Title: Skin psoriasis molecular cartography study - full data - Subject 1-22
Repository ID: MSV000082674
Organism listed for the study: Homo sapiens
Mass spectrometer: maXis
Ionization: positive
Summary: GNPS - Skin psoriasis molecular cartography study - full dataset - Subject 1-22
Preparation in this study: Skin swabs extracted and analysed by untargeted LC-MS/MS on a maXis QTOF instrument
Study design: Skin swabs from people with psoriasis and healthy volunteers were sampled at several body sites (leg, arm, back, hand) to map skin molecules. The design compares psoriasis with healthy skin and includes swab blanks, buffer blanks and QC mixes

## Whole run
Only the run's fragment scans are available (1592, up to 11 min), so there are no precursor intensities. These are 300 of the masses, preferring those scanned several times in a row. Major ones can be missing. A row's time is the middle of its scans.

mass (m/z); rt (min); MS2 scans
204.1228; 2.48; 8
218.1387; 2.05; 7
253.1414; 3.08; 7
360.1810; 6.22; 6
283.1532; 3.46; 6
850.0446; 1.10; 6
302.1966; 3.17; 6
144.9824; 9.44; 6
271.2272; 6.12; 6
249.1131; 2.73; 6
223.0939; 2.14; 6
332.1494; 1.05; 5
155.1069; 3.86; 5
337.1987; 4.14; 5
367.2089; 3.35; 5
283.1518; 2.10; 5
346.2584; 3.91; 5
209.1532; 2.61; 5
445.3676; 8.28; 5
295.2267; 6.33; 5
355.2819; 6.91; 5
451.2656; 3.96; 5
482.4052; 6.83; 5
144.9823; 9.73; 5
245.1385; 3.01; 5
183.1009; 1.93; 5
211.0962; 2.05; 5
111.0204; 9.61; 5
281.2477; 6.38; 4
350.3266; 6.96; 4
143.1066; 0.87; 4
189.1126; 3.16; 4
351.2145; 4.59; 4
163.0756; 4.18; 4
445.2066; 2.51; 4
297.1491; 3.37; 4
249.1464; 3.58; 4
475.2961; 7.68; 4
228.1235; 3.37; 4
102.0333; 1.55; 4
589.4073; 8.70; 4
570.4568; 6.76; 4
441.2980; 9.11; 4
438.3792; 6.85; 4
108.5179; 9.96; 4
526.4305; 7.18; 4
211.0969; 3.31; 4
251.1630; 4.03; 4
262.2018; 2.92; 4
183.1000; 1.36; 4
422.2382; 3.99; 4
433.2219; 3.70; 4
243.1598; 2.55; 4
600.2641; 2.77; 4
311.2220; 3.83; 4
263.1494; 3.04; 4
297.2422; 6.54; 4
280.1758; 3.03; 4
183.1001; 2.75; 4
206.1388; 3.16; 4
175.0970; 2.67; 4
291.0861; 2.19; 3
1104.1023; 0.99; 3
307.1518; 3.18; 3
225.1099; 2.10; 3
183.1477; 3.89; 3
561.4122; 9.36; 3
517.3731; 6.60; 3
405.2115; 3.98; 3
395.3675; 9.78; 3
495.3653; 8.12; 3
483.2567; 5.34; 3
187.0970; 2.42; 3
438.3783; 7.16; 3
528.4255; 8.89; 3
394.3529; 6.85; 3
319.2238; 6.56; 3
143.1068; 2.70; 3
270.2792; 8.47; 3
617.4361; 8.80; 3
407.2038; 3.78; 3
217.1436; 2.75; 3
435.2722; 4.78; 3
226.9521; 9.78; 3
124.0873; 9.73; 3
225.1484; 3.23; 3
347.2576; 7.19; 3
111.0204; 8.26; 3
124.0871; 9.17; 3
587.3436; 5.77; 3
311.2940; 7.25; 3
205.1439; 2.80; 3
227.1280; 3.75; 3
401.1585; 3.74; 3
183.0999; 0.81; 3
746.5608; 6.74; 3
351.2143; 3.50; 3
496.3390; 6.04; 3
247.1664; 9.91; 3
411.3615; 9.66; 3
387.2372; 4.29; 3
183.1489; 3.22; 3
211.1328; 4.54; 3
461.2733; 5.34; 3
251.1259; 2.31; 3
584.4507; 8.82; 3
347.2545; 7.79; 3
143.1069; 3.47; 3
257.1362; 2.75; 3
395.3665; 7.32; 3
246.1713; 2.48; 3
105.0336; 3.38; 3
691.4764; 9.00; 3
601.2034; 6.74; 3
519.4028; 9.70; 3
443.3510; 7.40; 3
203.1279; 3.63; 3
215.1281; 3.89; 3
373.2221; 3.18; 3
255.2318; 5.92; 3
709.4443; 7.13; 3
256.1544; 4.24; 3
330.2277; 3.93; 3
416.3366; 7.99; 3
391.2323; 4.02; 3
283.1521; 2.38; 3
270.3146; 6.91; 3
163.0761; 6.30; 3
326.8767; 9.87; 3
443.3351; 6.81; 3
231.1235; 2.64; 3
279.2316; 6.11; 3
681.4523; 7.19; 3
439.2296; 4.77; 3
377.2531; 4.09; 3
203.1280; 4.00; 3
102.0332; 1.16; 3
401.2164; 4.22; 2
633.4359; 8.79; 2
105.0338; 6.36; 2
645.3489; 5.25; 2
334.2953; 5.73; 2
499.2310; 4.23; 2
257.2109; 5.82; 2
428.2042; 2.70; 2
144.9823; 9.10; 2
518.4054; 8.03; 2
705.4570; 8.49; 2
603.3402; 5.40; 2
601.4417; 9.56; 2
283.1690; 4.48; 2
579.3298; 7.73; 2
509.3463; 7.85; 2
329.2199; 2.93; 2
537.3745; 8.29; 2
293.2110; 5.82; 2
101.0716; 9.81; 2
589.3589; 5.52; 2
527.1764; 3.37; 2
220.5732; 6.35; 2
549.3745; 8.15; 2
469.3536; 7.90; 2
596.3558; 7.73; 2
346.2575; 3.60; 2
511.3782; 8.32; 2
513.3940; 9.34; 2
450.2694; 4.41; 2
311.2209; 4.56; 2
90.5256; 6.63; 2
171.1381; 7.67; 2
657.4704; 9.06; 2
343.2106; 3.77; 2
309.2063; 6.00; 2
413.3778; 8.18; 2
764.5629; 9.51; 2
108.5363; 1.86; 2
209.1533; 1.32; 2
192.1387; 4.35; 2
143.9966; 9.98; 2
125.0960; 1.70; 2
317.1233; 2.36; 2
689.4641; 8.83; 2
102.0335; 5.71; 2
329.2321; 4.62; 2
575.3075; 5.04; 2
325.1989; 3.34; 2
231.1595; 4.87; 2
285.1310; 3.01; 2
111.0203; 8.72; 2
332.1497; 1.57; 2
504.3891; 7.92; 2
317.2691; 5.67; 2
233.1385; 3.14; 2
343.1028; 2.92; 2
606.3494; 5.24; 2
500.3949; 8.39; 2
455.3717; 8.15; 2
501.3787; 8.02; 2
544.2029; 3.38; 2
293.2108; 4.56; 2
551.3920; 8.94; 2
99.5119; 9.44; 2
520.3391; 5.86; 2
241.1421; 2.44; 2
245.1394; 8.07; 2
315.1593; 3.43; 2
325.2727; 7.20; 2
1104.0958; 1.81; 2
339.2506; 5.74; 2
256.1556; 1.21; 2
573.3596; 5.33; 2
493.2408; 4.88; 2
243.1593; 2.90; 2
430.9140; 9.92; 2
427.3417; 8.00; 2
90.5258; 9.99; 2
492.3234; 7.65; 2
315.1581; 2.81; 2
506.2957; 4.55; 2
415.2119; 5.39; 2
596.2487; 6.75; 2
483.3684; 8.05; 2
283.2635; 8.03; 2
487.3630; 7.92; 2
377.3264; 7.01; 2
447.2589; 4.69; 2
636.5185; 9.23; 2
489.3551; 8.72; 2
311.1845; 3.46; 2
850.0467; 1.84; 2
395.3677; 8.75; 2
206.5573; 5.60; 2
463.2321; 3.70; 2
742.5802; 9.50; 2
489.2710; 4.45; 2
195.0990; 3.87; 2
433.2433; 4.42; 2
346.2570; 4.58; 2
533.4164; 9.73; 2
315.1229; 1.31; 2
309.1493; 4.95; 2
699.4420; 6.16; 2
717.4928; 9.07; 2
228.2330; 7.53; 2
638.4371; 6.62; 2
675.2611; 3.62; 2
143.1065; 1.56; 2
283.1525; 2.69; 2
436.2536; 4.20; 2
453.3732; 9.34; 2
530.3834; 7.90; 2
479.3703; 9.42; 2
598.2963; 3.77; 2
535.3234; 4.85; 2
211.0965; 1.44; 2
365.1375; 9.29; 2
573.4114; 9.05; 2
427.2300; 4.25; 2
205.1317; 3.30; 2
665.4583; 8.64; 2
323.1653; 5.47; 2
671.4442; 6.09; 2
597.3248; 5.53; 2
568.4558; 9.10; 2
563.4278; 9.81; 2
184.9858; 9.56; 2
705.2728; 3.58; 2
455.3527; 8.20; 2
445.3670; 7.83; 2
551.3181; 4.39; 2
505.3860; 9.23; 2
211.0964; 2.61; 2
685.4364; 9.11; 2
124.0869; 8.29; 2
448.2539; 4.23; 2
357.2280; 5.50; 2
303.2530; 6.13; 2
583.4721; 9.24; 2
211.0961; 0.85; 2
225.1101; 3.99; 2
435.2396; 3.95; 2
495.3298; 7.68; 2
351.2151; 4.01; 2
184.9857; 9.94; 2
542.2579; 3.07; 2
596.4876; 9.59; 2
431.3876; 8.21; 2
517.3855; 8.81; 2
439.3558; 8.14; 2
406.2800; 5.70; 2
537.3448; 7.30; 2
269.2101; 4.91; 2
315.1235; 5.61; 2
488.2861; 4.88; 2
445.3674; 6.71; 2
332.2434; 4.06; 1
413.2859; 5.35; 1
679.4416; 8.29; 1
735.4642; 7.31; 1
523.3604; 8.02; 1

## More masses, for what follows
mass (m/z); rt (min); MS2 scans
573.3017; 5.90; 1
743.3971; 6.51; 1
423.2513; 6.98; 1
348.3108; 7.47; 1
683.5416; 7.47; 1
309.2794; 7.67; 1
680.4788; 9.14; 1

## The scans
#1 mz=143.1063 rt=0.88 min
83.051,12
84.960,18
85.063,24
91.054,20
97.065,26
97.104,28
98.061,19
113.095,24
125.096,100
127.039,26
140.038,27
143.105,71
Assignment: Ion C8H15O2+, likely [M+H]+ of C8H14O2; structure open. Confidence 0.97.
Peak assignments:
- 91.054: C7H7+
- 97.065: C6H9O+ (C2H6O lost)
- 113.095: C7H13O+ (CH2O lost)
- 125.096: C8H13O+ (H2O lost)
- 143.105: precursor

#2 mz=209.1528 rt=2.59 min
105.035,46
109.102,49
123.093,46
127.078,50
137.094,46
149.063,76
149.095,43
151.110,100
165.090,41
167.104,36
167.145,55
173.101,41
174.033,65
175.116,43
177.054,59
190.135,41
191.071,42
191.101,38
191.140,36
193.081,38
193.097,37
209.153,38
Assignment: Ion C13H21O2+, likely [M+H]+ of C13H20O2; structure open. Much of the strong signal is not assigned to this ion.

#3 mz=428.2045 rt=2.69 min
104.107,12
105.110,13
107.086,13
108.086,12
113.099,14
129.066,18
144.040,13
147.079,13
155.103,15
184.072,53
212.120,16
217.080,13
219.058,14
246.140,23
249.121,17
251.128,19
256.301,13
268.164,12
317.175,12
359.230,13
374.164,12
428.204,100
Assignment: Probably LPC 9:1;O2, C17H34NO9P, as [M+H]+. This scan alone may not settle the call. Confidence 0.77.
Peak assignments:
- 104.107: C5H14NO+
- 107.086: C8H11+
- 251.128: C14H19O4+
- 428.204: precursor

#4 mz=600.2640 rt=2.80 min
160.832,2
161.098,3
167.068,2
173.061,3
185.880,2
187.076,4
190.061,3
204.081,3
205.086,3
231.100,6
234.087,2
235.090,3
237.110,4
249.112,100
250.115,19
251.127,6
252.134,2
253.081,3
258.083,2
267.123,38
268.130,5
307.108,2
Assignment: Level 3: C28H38O13 | [M+NH4]+ | Lyoniresinol 9'-glucoside or isomer | COc1cc(C2c3c(cc(OC)c(O)c3OC)CC(CO)C2COC2OC(CO)C(O)C(O)C2O)cc(OC)c1O Could also be COc1cc(C2c3cc(OC)c(OC4OC(CO)C(O)C(O)C4O)c(OC)c3CC(CO)C2CO)cc(OC)c1O.
Peak assignments:
- 173.061: C11H9O2+
- 187.076: C12H11O2+
- 204.081: C15H10N+
- 231.100: C14H15O3+
- 249.112: C14H17O4+
- 251.127: C14H19O4+
- 267.123: C14H19O5+

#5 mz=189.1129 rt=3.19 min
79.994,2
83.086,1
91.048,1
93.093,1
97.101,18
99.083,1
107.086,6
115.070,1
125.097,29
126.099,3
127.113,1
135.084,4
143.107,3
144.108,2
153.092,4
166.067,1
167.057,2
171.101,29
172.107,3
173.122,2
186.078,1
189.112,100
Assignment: Formula C9H16O4, ion [M+H]+. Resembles Azelaic acid (O=C(O)CCCCCCCC(=O)O) but not peak for peak; possibly an isomer.
Peak assignments:
- 83.086: C6H11+
- 97.101: C7H13+ (C2H4O4 lost)
- 107.086: C8H11+
- 125.097: C8H13O+ (CH2O2 + H2O lost)
- 143.107: C8H15O2+ (CH2O2 lost)
- 153.092: C9H13O2+ (2 H2O lost)
- 171.101: C9H15O3+ (H2O lost)
- 189.112: precursor

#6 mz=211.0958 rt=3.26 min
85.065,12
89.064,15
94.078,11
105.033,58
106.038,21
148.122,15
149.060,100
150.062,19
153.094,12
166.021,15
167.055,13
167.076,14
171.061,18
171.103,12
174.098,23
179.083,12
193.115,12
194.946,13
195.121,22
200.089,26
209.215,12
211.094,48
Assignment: Ion C11H15O4+, likely [M+H]+ of C11H14O4; structure open. Much of the strong signal is not assigned to this ion.

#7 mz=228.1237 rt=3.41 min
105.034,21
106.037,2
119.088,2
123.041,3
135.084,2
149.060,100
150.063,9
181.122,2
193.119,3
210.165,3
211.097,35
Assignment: Comes out with scan 6, and the two masses fit one molecule, C11H14O4, as [M+H]+ there and [M+NH4]+ here. [M+NH4]+ of C11H14O4, probably 2-(2-Hydroxyethoxy)ethyl benzoate, O=C(OCCOCCO)c1ccccc1. Confidence 0.79.
Ranked candidates for C11H14O4 [M+NH4]+:
- 2-(2-Hydroxyethoxy)ethyl benzoate, O=C(OCCOCCO)c1ccccc1 79%
- not listed 21%
Peak assignments:
- 105.034: C7H5O+ benzoyl
- 149.060: C9H9O2+ (piece *CCOC(=O)c1ccccc1)
- 211.097: C11H15O4+ (NH3 lost)

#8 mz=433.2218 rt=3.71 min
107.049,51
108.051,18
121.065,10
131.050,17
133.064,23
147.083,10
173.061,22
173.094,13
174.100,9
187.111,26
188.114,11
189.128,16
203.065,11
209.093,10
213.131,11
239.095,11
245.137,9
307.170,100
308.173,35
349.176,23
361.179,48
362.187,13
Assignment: Ion C24H33O7+, likely [M+H]+ of C24H32O7; structure open. Confidence 0.95.
Peak assignments:
- 107.049: C7H7O+
- 121.065: C8H9O+
- 131.050: C9H7O+
- 133.064: C9H9O+
- 173.061: C11H9O2+
- 187.111: C13H15O+
- 189.128: C13H17O+
- 245.137: C12H21O5+
- 307.170: C21H23O2+
- 361.179: C24H25O3+
- 362.187: C24H26O3+•

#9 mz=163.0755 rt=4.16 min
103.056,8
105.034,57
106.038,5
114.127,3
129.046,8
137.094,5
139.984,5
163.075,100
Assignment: Ion C10H11O2+, likely [M+H]+ of C10H10O2; structure open. Confidence 0.95.
Ranked candidates for C10H10O2 [M+H]+:
- Benzoylacetone, CC(=O)CC(=O)c1ccccc1 41%
- [6-(2-methoxyethenyl)cyclohexa-2,4-dien-1-ylidene]methanone, COC=CC1C=CC=CC1=C=O 14%
- 1-hexa-1,3,5-triynoxybutan-2-ol, C#CC#CC#COCC(O)CC 7%
- Allyl benzoate, C=CCOC(=O)c1ccccc1 7%
- not listed 31%
Peak assignments:
- 105.034: C7H5O+ (C3H6O lost)
- 163.075: precursor

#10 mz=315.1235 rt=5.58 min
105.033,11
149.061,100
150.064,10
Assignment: [M+H]+ of C18H18O5, probably Diethylene glycol dibenzoate, O=C(OCCOCCOC(=O)c1ccccc1)c1ccccc1. Confidence 0.84.
Ranked candidates for C18H18O5 [M+H]+:
- Diethylene glycol dibenzoate, O=C(OCCOCCOC(=O)c1ccccc1)c1ccccc1 84%
- not listed 16%
Peak assignments:
- 105.033: C7H5O+ benzoyl
- 149.061: C9H9O2+ (piece *CCOC(=O)c1ccccc1)

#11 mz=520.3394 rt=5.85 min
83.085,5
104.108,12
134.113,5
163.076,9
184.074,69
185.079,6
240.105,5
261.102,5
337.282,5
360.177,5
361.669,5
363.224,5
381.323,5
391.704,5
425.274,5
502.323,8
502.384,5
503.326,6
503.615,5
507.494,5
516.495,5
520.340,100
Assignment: [M+H]+ of LPC 18:2, C26H50NO7P (rule-based lipid annotation). Double-bond position and branching are not determined.
Peak assignments:
- 83.085: C6H11+
- 104.108: C5H14NO+
- 163.076: C10H11O2+
- 184.074: C5H15NO4P+
- 520.340: precursor

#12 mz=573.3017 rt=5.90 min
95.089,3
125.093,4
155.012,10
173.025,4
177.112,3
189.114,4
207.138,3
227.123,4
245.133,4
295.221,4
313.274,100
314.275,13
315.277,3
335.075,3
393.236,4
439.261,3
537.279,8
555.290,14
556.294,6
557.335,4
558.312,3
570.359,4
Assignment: Tentatively the lipid LPI 16:0 (C25H49O12P, [M+H]+). Confidence 0.64.
Peak assignments:
- 245.133: C19H17+
- 313.274: C19H37O3+
- 537.279: C25H46O10P+ (2 H2O lost)
- 555.290: C25H48O11P+ (H2O lost)

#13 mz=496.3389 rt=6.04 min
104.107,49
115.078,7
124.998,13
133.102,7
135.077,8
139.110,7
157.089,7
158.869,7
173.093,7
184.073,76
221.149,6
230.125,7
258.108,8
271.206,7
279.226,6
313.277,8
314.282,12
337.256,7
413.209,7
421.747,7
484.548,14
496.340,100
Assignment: Lipid: LPC 16:0 (C24H50NO7P, [M+H]+).
Peak assignments:
- 104.107: C5H14NO+
- 133.102: C10H13+
- 139.110: C9H15O+
- 184.073: C5H15NO4P+
- 271.206: C19H27O+
- 313.277: C22H35N+•
- 496.340: precursor

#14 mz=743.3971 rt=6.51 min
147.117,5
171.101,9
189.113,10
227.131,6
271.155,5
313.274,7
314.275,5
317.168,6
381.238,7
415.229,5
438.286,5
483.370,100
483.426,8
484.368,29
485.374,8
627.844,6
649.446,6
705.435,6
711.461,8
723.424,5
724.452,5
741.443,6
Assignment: Probably PI 25:1;O2, C34H63O15P, as [M+H]+. Confidence 0.83.
Peak assignments:
- 147.117: C11H15+
- 171.101: C9H15O3+
- 189.113: C9H17O4+
- 271.155: C14H23O5+
- 313.274: C19H37O3+
- 381.238: C18H38O6P+
- 483.370: C28H51O6+

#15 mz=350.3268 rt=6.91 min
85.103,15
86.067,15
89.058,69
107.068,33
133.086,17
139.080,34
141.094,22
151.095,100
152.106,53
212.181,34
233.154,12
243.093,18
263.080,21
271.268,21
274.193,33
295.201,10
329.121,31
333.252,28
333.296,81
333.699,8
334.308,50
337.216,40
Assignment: Likely 2-[2-(2-tridecoxyethoxy)ethoxy]ethanol, CCCCCCCCCCCCCOCCOCCOCCO or a close isomer (C19H40O4, [M+NH4]+). Much of the strong signal is not assigned to this ion.

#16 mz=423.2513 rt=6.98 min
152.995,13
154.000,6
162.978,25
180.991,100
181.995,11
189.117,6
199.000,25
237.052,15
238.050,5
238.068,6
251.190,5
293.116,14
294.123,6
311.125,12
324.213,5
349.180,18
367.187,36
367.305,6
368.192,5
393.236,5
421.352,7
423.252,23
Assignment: [M+H]+ of C20H39O7P, probably dibutyl 2-dibutoxyphosphorylbutanedioate, CCCCOC(=O)CC(C(=O)OCCCC)P(=O)(OCCCC)OCCCC. Confidence 0.73.
Ranked candidates for C20H39O7P [M+H]+:
- dibutyl 2-dibutoxyphosphorylbutanedioate, CCCCOC(=O)CC(C(=O)OCCCC)P(=O)(OCCCC)OCCCC 73%
- not listed 27%
Peak assignments:
- 152.995: C3H6O5P+
- 180.991: C4H6O6P+
- 199.000: C4H8O7P+
- 237.052: C8H14O6P+
- 293.116: C12H22O6P+
- 311.125: C12H24O7P+
- 349.180: C16H30O6P+ (C4H10O lost)
- 367.187: C16H32O7P+ (C4H8 lost)
- 423.252: precursor

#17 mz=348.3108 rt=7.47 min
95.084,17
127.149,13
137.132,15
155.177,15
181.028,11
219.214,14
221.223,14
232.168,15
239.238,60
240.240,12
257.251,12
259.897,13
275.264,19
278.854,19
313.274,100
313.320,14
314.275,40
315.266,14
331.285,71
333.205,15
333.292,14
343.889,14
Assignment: Tentatively the lipid MG 16:0 (C19H38O4, [M+NH4]+). Confidence 0.57.
Peak assignments:
- 95.084: C7H11+
- 127.149: C9H19+
- 137.132: C10H17+
- 239.238: C16H31O+
- 313.274: C19H37O3+ (H2O + NH3 lost)
- 331.285: C19H39O4+ (NH3 lost)

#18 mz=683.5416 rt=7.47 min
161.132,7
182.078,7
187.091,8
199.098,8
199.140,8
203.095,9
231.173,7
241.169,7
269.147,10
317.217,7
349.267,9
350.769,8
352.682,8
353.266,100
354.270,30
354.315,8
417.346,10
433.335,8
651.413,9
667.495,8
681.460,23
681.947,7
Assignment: Appears at about the same time as scan 17, and together they fit one molecule, C19H38O4, as [M+NH4]+ there and [2M+Na]+ here. Tentatively the lipid MG 16:0 (C19H38O4, [2M+Na]+). Another ion of the same compound would help confirm this. Confidence 0.53.
Peak assignments:
- 161.132: C12H17+
- 199.098: C10H15O4+

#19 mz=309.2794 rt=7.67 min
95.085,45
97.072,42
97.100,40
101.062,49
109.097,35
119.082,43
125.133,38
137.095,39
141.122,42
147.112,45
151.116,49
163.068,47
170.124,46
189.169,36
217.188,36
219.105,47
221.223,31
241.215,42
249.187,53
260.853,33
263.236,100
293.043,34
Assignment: Tentatively the lipid FA 18:2 ethyl ester (C20H36O2, [M+H]+). Much of the strong signal is not assigned to this ion.

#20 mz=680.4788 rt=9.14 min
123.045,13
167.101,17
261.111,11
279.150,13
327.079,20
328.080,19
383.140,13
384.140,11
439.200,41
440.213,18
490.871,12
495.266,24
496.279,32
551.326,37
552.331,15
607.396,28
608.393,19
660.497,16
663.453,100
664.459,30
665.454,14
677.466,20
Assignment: [M+NH4]+ of C42H63O4P, probably Tris(2,4-di-tert-butylphenyl)phosphate, CC(C)(C)c1ccc(OP(=O)(Oc2ccc(C(C)(C)C)cc2C(C)(C)C)Oc2ccc(C(C)(C)C)cc2C(C)(C)C)c(C(C)(C)C)c1. Confidence 0.80.
Ranked candidates for C42H63O4P [M+NH4]+:
- Tris(2,4-di-tert-butylphenyl)phosphate, CC(C)(C)c1ccc(OP(=O)(Oc2ccc(C(C)(C)C)cc2C(C)(C)C)Oc2ccc(C(C)(C)C)cc2C(C)(C)C)c(C(C)(C)C)c1 80%
- not listed 20%
Peak assignments:
- 383.140: C22H24O4P+
- 439.200: C26H32O4P+
- 440.213: C26H33O4P+•
- 495.266: C30H40O4P+
- 551.326: C34H48O4P+
- 663.453: C42H64O4P+ (NH3 lost)
- 665.454: C41H64NO4P+•

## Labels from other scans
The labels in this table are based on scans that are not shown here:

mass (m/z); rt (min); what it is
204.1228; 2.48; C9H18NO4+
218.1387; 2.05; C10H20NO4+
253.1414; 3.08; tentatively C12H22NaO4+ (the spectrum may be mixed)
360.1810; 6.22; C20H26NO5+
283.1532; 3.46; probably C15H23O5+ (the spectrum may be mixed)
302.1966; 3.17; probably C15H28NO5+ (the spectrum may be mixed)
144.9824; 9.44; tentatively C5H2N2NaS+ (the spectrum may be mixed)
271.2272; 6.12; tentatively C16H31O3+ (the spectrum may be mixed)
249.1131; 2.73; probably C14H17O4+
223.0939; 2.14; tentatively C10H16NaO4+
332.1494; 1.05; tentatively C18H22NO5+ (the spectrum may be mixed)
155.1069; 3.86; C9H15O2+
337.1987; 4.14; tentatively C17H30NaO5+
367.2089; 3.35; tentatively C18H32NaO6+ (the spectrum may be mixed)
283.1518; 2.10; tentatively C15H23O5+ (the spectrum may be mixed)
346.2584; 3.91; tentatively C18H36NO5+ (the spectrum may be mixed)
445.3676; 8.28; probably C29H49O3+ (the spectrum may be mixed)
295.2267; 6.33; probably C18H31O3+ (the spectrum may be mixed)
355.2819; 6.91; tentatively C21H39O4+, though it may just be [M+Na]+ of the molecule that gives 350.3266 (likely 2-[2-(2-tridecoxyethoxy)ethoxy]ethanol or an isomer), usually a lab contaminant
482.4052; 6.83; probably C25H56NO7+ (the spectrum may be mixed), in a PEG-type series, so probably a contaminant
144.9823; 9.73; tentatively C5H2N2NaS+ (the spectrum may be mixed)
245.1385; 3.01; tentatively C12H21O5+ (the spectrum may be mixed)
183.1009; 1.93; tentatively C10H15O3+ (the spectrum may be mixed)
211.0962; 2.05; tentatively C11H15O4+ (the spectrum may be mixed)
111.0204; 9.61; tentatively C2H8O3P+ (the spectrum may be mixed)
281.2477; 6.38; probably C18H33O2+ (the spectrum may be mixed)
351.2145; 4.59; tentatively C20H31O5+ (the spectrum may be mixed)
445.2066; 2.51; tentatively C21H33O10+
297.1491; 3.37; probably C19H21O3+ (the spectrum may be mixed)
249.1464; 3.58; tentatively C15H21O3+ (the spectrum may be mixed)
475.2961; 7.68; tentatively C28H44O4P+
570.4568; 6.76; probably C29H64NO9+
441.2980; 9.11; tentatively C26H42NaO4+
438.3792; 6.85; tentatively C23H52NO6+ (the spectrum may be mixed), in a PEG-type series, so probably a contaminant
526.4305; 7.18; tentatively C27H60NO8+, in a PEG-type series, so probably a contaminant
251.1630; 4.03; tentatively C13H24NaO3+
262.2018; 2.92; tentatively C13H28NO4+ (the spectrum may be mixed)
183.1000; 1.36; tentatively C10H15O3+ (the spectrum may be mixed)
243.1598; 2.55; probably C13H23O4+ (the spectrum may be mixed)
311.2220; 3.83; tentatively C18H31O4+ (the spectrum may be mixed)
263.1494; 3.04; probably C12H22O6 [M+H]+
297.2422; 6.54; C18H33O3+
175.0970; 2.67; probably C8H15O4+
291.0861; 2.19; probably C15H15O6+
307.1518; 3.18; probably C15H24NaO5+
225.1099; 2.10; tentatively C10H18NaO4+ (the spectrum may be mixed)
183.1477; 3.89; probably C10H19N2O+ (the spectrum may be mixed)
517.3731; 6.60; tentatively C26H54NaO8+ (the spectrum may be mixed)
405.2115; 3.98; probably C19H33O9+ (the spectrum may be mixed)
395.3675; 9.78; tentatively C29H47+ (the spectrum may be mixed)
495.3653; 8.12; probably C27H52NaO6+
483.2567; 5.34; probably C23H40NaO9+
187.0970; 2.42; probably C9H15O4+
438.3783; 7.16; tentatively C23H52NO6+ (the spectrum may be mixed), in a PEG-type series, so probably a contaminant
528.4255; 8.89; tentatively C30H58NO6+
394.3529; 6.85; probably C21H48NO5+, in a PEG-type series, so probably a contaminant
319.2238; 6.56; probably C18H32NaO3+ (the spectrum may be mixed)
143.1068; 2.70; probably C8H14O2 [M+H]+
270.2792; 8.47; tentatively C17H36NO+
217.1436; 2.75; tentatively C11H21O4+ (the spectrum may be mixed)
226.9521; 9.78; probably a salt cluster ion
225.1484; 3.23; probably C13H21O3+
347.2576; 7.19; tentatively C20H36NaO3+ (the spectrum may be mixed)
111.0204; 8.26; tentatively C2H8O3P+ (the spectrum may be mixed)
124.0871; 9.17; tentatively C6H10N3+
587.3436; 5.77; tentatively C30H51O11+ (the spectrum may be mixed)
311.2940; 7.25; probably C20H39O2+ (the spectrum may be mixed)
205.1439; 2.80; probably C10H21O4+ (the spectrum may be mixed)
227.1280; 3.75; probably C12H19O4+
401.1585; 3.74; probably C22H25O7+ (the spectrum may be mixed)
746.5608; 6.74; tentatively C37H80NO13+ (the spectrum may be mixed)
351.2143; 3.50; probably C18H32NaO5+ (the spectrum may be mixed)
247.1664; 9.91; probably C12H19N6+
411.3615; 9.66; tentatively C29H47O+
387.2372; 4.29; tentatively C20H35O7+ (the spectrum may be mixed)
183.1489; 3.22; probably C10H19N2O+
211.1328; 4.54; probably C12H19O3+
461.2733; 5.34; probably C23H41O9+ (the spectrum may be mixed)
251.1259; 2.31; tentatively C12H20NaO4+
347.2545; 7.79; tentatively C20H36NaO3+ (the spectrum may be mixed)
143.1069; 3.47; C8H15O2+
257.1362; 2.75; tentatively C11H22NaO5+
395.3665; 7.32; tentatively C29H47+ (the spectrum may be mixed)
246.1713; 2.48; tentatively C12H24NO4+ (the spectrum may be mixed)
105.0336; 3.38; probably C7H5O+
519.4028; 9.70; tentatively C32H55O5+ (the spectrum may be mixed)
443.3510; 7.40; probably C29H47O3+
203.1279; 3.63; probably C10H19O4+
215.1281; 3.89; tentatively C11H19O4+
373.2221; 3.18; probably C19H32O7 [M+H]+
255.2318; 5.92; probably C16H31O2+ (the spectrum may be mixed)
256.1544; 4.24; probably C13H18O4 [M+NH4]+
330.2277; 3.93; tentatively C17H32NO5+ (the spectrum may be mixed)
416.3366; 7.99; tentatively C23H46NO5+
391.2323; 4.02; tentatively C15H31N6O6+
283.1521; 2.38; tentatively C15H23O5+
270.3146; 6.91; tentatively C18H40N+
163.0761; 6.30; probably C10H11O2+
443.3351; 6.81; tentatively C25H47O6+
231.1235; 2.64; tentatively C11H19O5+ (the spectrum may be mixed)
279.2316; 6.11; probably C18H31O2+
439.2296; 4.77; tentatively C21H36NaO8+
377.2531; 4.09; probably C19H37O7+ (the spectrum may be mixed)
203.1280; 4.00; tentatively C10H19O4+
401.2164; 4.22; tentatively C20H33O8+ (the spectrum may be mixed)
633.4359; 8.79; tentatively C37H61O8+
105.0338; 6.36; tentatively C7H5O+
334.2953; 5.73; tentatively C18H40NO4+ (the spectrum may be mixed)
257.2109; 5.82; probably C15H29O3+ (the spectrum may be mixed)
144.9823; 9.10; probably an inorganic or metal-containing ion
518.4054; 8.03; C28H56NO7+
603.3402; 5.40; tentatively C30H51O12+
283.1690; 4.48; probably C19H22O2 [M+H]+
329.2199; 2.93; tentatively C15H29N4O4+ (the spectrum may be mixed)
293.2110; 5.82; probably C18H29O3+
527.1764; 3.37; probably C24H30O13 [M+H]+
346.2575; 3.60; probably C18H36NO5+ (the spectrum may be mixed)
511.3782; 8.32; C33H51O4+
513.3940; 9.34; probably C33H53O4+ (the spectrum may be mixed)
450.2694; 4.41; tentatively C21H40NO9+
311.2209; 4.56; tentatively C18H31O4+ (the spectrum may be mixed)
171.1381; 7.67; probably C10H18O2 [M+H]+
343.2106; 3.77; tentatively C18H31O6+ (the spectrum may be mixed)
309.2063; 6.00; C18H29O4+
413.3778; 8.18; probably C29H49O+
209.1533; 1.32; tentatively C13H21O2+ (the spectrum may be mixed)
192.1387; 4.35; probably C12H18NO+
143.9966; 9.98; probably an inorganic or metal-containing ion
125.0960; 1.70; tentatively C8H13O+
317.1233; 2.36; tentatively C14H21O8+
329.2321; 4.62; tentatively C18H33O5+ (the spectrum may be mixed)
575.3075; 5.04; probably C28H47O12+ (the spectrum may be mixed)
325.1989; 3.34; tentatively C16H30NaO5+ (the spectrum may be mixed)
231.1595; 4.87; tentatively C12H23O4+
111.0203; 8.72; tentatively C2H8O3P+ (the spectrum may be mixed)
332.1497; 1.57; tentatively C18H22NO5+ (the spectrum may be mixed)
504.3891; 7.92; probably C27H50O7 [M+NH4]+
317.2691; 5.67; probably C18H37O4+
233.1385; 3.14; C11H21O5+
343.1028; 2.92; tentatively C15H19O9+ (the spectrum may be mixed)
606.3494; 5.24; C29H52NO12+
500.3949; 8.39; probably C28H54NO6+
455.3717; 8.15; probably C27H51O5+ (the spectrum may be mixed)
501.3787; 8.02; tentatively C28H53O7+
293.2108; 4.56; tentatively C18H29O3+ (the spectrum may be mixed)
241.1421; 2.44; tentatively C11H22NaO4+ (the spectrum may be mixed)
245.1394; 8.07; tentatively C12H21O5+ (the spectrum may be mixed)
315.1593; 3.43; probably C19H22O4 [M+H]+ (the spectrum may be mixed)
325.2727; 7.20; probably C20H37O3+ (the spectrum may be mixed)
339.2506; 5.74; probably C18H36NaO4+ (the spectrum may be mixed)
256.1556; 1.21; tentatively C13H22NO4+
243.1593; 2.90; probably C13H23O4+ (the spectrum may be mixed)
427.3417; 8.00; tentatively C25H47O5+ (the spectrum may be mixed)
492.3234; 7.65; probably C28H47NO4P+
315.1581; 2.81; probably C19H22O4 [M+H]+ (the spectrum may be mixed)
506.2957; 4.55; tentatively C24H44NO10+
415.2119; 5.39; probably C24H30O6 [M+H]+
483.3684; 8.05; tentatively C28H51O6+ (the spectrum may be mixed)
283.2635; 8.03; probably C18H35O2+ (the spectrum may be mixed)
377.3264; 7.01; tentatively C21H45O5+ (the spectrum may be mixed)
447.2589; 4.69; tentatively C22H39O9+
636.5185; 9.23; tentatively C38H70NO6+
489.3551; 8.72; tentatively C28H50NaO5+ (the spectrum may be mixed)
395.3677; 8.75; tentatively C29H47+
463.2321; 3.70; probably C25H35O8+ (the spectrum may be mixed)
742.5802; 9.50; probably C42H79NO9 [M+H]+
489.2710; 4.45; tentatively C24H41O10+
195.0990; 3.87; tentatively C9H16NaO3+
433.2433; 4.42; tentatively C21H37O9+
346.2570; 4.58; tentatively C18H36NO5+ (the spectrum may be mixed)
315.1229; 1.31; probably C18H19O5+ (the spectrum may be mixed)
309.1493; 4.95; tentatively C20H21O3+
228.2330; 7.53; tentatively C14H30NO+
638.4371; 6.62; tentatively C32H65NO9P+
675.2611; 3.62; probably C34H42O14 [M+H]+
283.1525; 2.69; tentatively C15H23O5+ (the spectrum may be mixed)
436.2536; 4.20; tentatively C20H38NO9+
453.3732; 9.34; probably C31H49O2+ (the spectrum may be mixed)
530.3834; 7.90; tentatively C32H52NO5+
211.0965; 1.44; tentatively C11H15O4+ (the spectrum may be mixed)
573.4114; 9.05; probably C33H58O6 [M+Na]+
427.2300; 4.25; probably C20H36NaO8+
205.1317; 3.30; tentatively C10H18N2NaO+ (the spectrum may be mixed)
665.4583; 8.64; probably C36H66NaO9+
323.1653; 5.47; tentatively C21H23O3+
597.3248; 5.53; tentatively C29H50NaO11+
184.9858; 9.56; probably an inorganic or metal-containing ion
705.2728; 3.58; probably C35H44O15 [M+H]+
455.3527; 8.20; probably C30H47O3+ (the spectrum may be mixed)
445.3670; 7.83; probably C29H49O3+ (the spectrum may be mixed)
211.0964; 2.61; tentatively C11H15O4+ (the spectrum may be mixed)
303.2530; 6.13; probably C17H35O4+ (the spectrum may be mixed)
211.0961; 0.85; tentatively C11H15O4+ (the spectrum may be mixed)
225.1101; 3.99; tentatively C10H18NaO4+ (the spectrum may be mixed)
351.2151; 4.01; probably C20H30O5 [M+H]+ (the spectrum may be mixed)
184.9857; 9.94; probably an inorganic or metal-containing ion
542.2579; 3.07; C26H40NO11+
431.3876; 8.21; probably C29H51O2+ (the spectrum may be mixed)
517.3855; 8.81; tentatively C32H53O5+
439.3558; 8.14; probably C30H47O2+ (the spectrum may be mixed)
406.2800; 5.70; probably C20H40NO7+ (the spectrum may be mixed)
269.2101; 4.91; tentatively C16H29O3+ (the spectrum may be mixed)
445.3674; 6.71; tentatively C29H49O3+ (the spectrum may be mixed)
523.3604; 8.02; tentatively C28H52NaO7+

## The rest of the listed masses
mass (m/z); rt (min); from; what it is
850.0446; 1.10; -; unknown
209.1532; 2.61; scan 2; probably C13H20O2 [M+H]+ (the spectrum may be mixed)
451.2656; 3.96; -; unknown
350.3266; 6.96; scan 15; likely 2-[2-(2-tridecoxyethoxy)ethoxy]ethanol or an isomer, C19H40O4 [M+NH4]+ (the spectrum may be mixed), usually a lab contaminant
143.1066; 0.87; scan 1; probably C8H14O2 [M+H]+
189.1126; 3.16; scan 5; tentatively Azelaic acid or an isomer, C9H16O4 [M+H]+
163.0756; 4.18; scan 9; probably C10H10O2 [M+H]+
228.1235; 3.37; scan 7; likely 2-(2-Hydroxyethoxy)ethyl benzoate, C11H14O4 [M+NH4]+, usually a lab contaminant
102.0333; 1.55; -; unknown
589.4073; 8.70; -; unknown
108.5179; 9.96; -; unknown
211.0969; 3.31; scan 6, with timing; probably [M+H]+ of the molecule that gives 228.1235 (likely 2-(2-Hydroxyethoxy)ethyl benzoate), usually a lab contaminant
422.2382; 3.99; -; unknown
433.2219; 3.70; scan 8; probably C24H32O7 [M+H]+
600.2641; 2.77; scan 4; tentatively Lyoniresinol 9'-glucoside or an isomer, C28H38O13 [M+NH4]+
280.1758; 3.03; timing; probably [M+NH4]+ of the molecule that gives 263.1494 (C12H22O6)
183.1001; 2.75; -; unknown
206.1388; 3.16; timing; probably [M+NH4]+ of the molecule that gives 189.1126 (tentatively Azelaic acid or an isomer)
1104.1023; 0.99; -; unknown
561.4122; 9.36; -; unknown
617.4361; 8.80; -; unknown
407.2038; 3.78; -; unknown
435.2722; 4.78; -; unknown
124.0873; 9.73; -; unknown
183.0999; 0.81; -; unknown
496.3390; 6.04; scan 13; LPC 16:0, C24H50NO7P [M+H]+
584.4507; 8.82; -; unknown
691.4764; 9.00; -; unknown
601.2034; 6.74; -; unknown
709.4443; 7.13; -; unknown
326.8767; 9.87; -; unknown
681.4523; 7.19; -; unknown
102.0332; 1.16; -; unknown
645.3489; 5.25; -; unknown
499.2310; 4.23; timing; probably [2M+Na]+ of the molecule that gives 256.1544 (C13H18O4)
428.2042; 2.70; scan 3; likely LPC 9:1;O2, C17H34NO9P [M+H]+
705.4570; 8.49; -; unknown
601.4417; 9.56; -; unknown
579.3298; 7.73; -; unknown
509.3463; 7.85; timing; probably [M+Na]+ of the molecule that gives 504.3891 (C27H50O7)
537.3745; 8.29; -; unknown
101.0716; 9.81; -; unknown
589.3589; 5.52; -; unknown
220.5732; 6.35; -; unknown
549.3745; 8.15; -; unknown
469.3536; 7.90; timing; probably [M+H-H2O]+ of the molecule that gives 504.3891 (C27H50O7)
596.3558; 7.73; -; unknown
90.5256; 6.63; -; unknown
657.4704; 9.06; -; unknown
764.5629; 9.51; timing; probably [M+Na]+ of the molecule that gives 742.5802 (C42H79NO9)
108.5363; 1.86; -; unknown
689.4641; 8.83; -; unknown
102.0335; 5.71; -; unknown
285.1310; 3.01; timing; probably [M+Na]+ of the molecule that gives 263.1494 (C12H22O6)
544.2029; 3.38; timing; probably [M+NH4]+ of the molecule that gives 527.1764 (C24H30O13)
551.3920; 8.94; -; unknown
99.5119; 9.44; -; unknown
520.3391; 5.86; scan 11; LPC 18:2, C26H50NO7P [M+H]+
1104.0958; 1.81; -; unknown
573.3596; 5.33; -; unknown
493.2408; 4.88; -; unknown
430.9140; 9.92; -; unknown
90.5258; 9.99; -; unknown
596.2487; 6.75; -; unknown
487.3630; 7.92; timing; probably [M+H]+ of the molecule that gives 504.3891 (C27H50O7)
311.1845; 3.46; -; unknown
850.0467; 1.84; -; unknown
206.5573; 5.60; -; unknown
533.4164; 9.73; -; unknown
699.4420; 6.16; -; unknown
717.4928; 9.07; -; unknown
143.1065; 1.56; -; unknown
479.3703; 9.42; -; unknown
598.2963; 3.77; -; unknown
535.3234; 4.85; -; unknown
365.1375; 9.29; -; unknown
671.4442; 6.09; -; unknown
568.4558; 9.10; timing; probably [M+NH4]+ of the molecule that gives 573.4114 (C33H58O6)
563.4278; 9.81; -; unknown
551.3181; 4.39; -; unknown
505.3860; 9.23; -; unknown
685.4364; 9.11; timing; probably [M+Na]+ of the molecule that gives 680.4788 (likely Tris(2,4-di-tert-butylphenyl)phosphate), usually a lab contaminant
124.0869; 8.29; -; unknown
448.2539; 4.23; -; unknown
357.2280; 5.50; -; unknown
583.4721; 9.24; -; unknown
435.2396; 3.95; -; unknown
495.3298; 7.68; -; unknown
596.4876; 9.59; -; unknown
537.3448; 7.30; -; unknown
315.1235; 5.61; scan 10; likely Diethylene glycol dibenzoate, C18H18O5 [M+H]+, usually a lab contaminant
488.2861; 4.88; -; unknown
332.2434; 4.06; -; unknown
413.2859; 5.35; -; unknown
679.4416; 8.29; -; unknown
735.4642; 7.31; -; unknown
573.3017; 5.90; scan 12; tentatively LPI 16:0, C25H49O12P [M+H]+
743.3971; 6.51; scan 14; likely PI 25:1;O2, C34H63O15P [M+H]+
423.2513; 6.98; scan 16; likely dibutyl 2-dibutoxyphosphorylbutanedioate, C20H39O7P [M+H]+, usually a lab contaminant
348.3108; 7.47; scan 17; tentatively MG 16:0, C19H38O4 [M+NH4]+
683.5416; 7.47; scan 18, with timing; probably [2M+Na]+ of the molecule that gives 348.3108 (tentatively MG 16:0)
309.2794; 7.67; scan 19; tentatively FA 18:2 ethyl ester, C20H36O2 [M+H]+ (the spectrum may be mixed)
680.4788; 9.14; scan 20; likely Tris(2,4-di-tert-butylphenyl)phosphate, C42H63O4P [M+NH4]+, usually a lab contaminant

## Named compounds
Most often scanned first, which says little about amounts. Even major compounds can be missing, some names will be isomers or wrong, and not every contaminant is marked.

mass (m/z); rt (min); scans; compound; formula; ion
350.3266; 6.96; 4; likely 2-[2-(2-tridecoxyethoxy)ethoxy]ethanol or an isomer (the spectrum may be mixed), usually a lab contaminant; C19H40O4; [M+NH4]+
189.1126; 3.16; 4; tentatively Azelaic acid or an isomer; C9H16O4; [M+H]+
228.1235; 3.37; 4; likely 2-(2-Hydroxyethoxy)ethyl benzoate, usually a lab contaminant; C11H14O4; [M+NH4]+
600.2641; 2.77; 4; tentatively Lyoniresinol 9'-glucoside or an isomer; C28H38O13; [M+NH4]+
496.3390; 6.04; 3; LPC 16:0; C24H50NO7P; [M+H]+
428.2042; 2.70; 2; likely LPC 9:1;O2; C17H34NO9P; [M+H]+
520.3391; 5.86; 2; LPC 18:2; C26H50NO7P; [M+H]+
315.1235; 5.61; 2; likely Diethylene glycol dibenzoate, usually a lab contaminant; C18H18O5; [M+H]+
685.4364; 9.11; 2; likely Tris(2,4-di-tert-butylphenyl)phosphate, usually a lab contaminant; C42H63O4P; probably [M+Na]+
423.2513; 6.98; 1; likely dibutyl 2-dibutoxyphosphorylbutanedioate, usually a lab contaminant; C20H39O7P; [M+H]+
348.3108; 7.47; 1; tentatively MG 16:0; C19H38O4; [M+NH4]+
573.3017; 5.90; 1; tentatively LPI 16:0; C25H49O12P; [M+H]+
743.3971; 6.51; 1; likely PI 25:1;O2; C34H63O15P; [M+H]+
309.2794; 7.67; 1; tentatively FA 18:2 ethyl ester (the spectrum may be mixed); C20H36O2; [M+H]+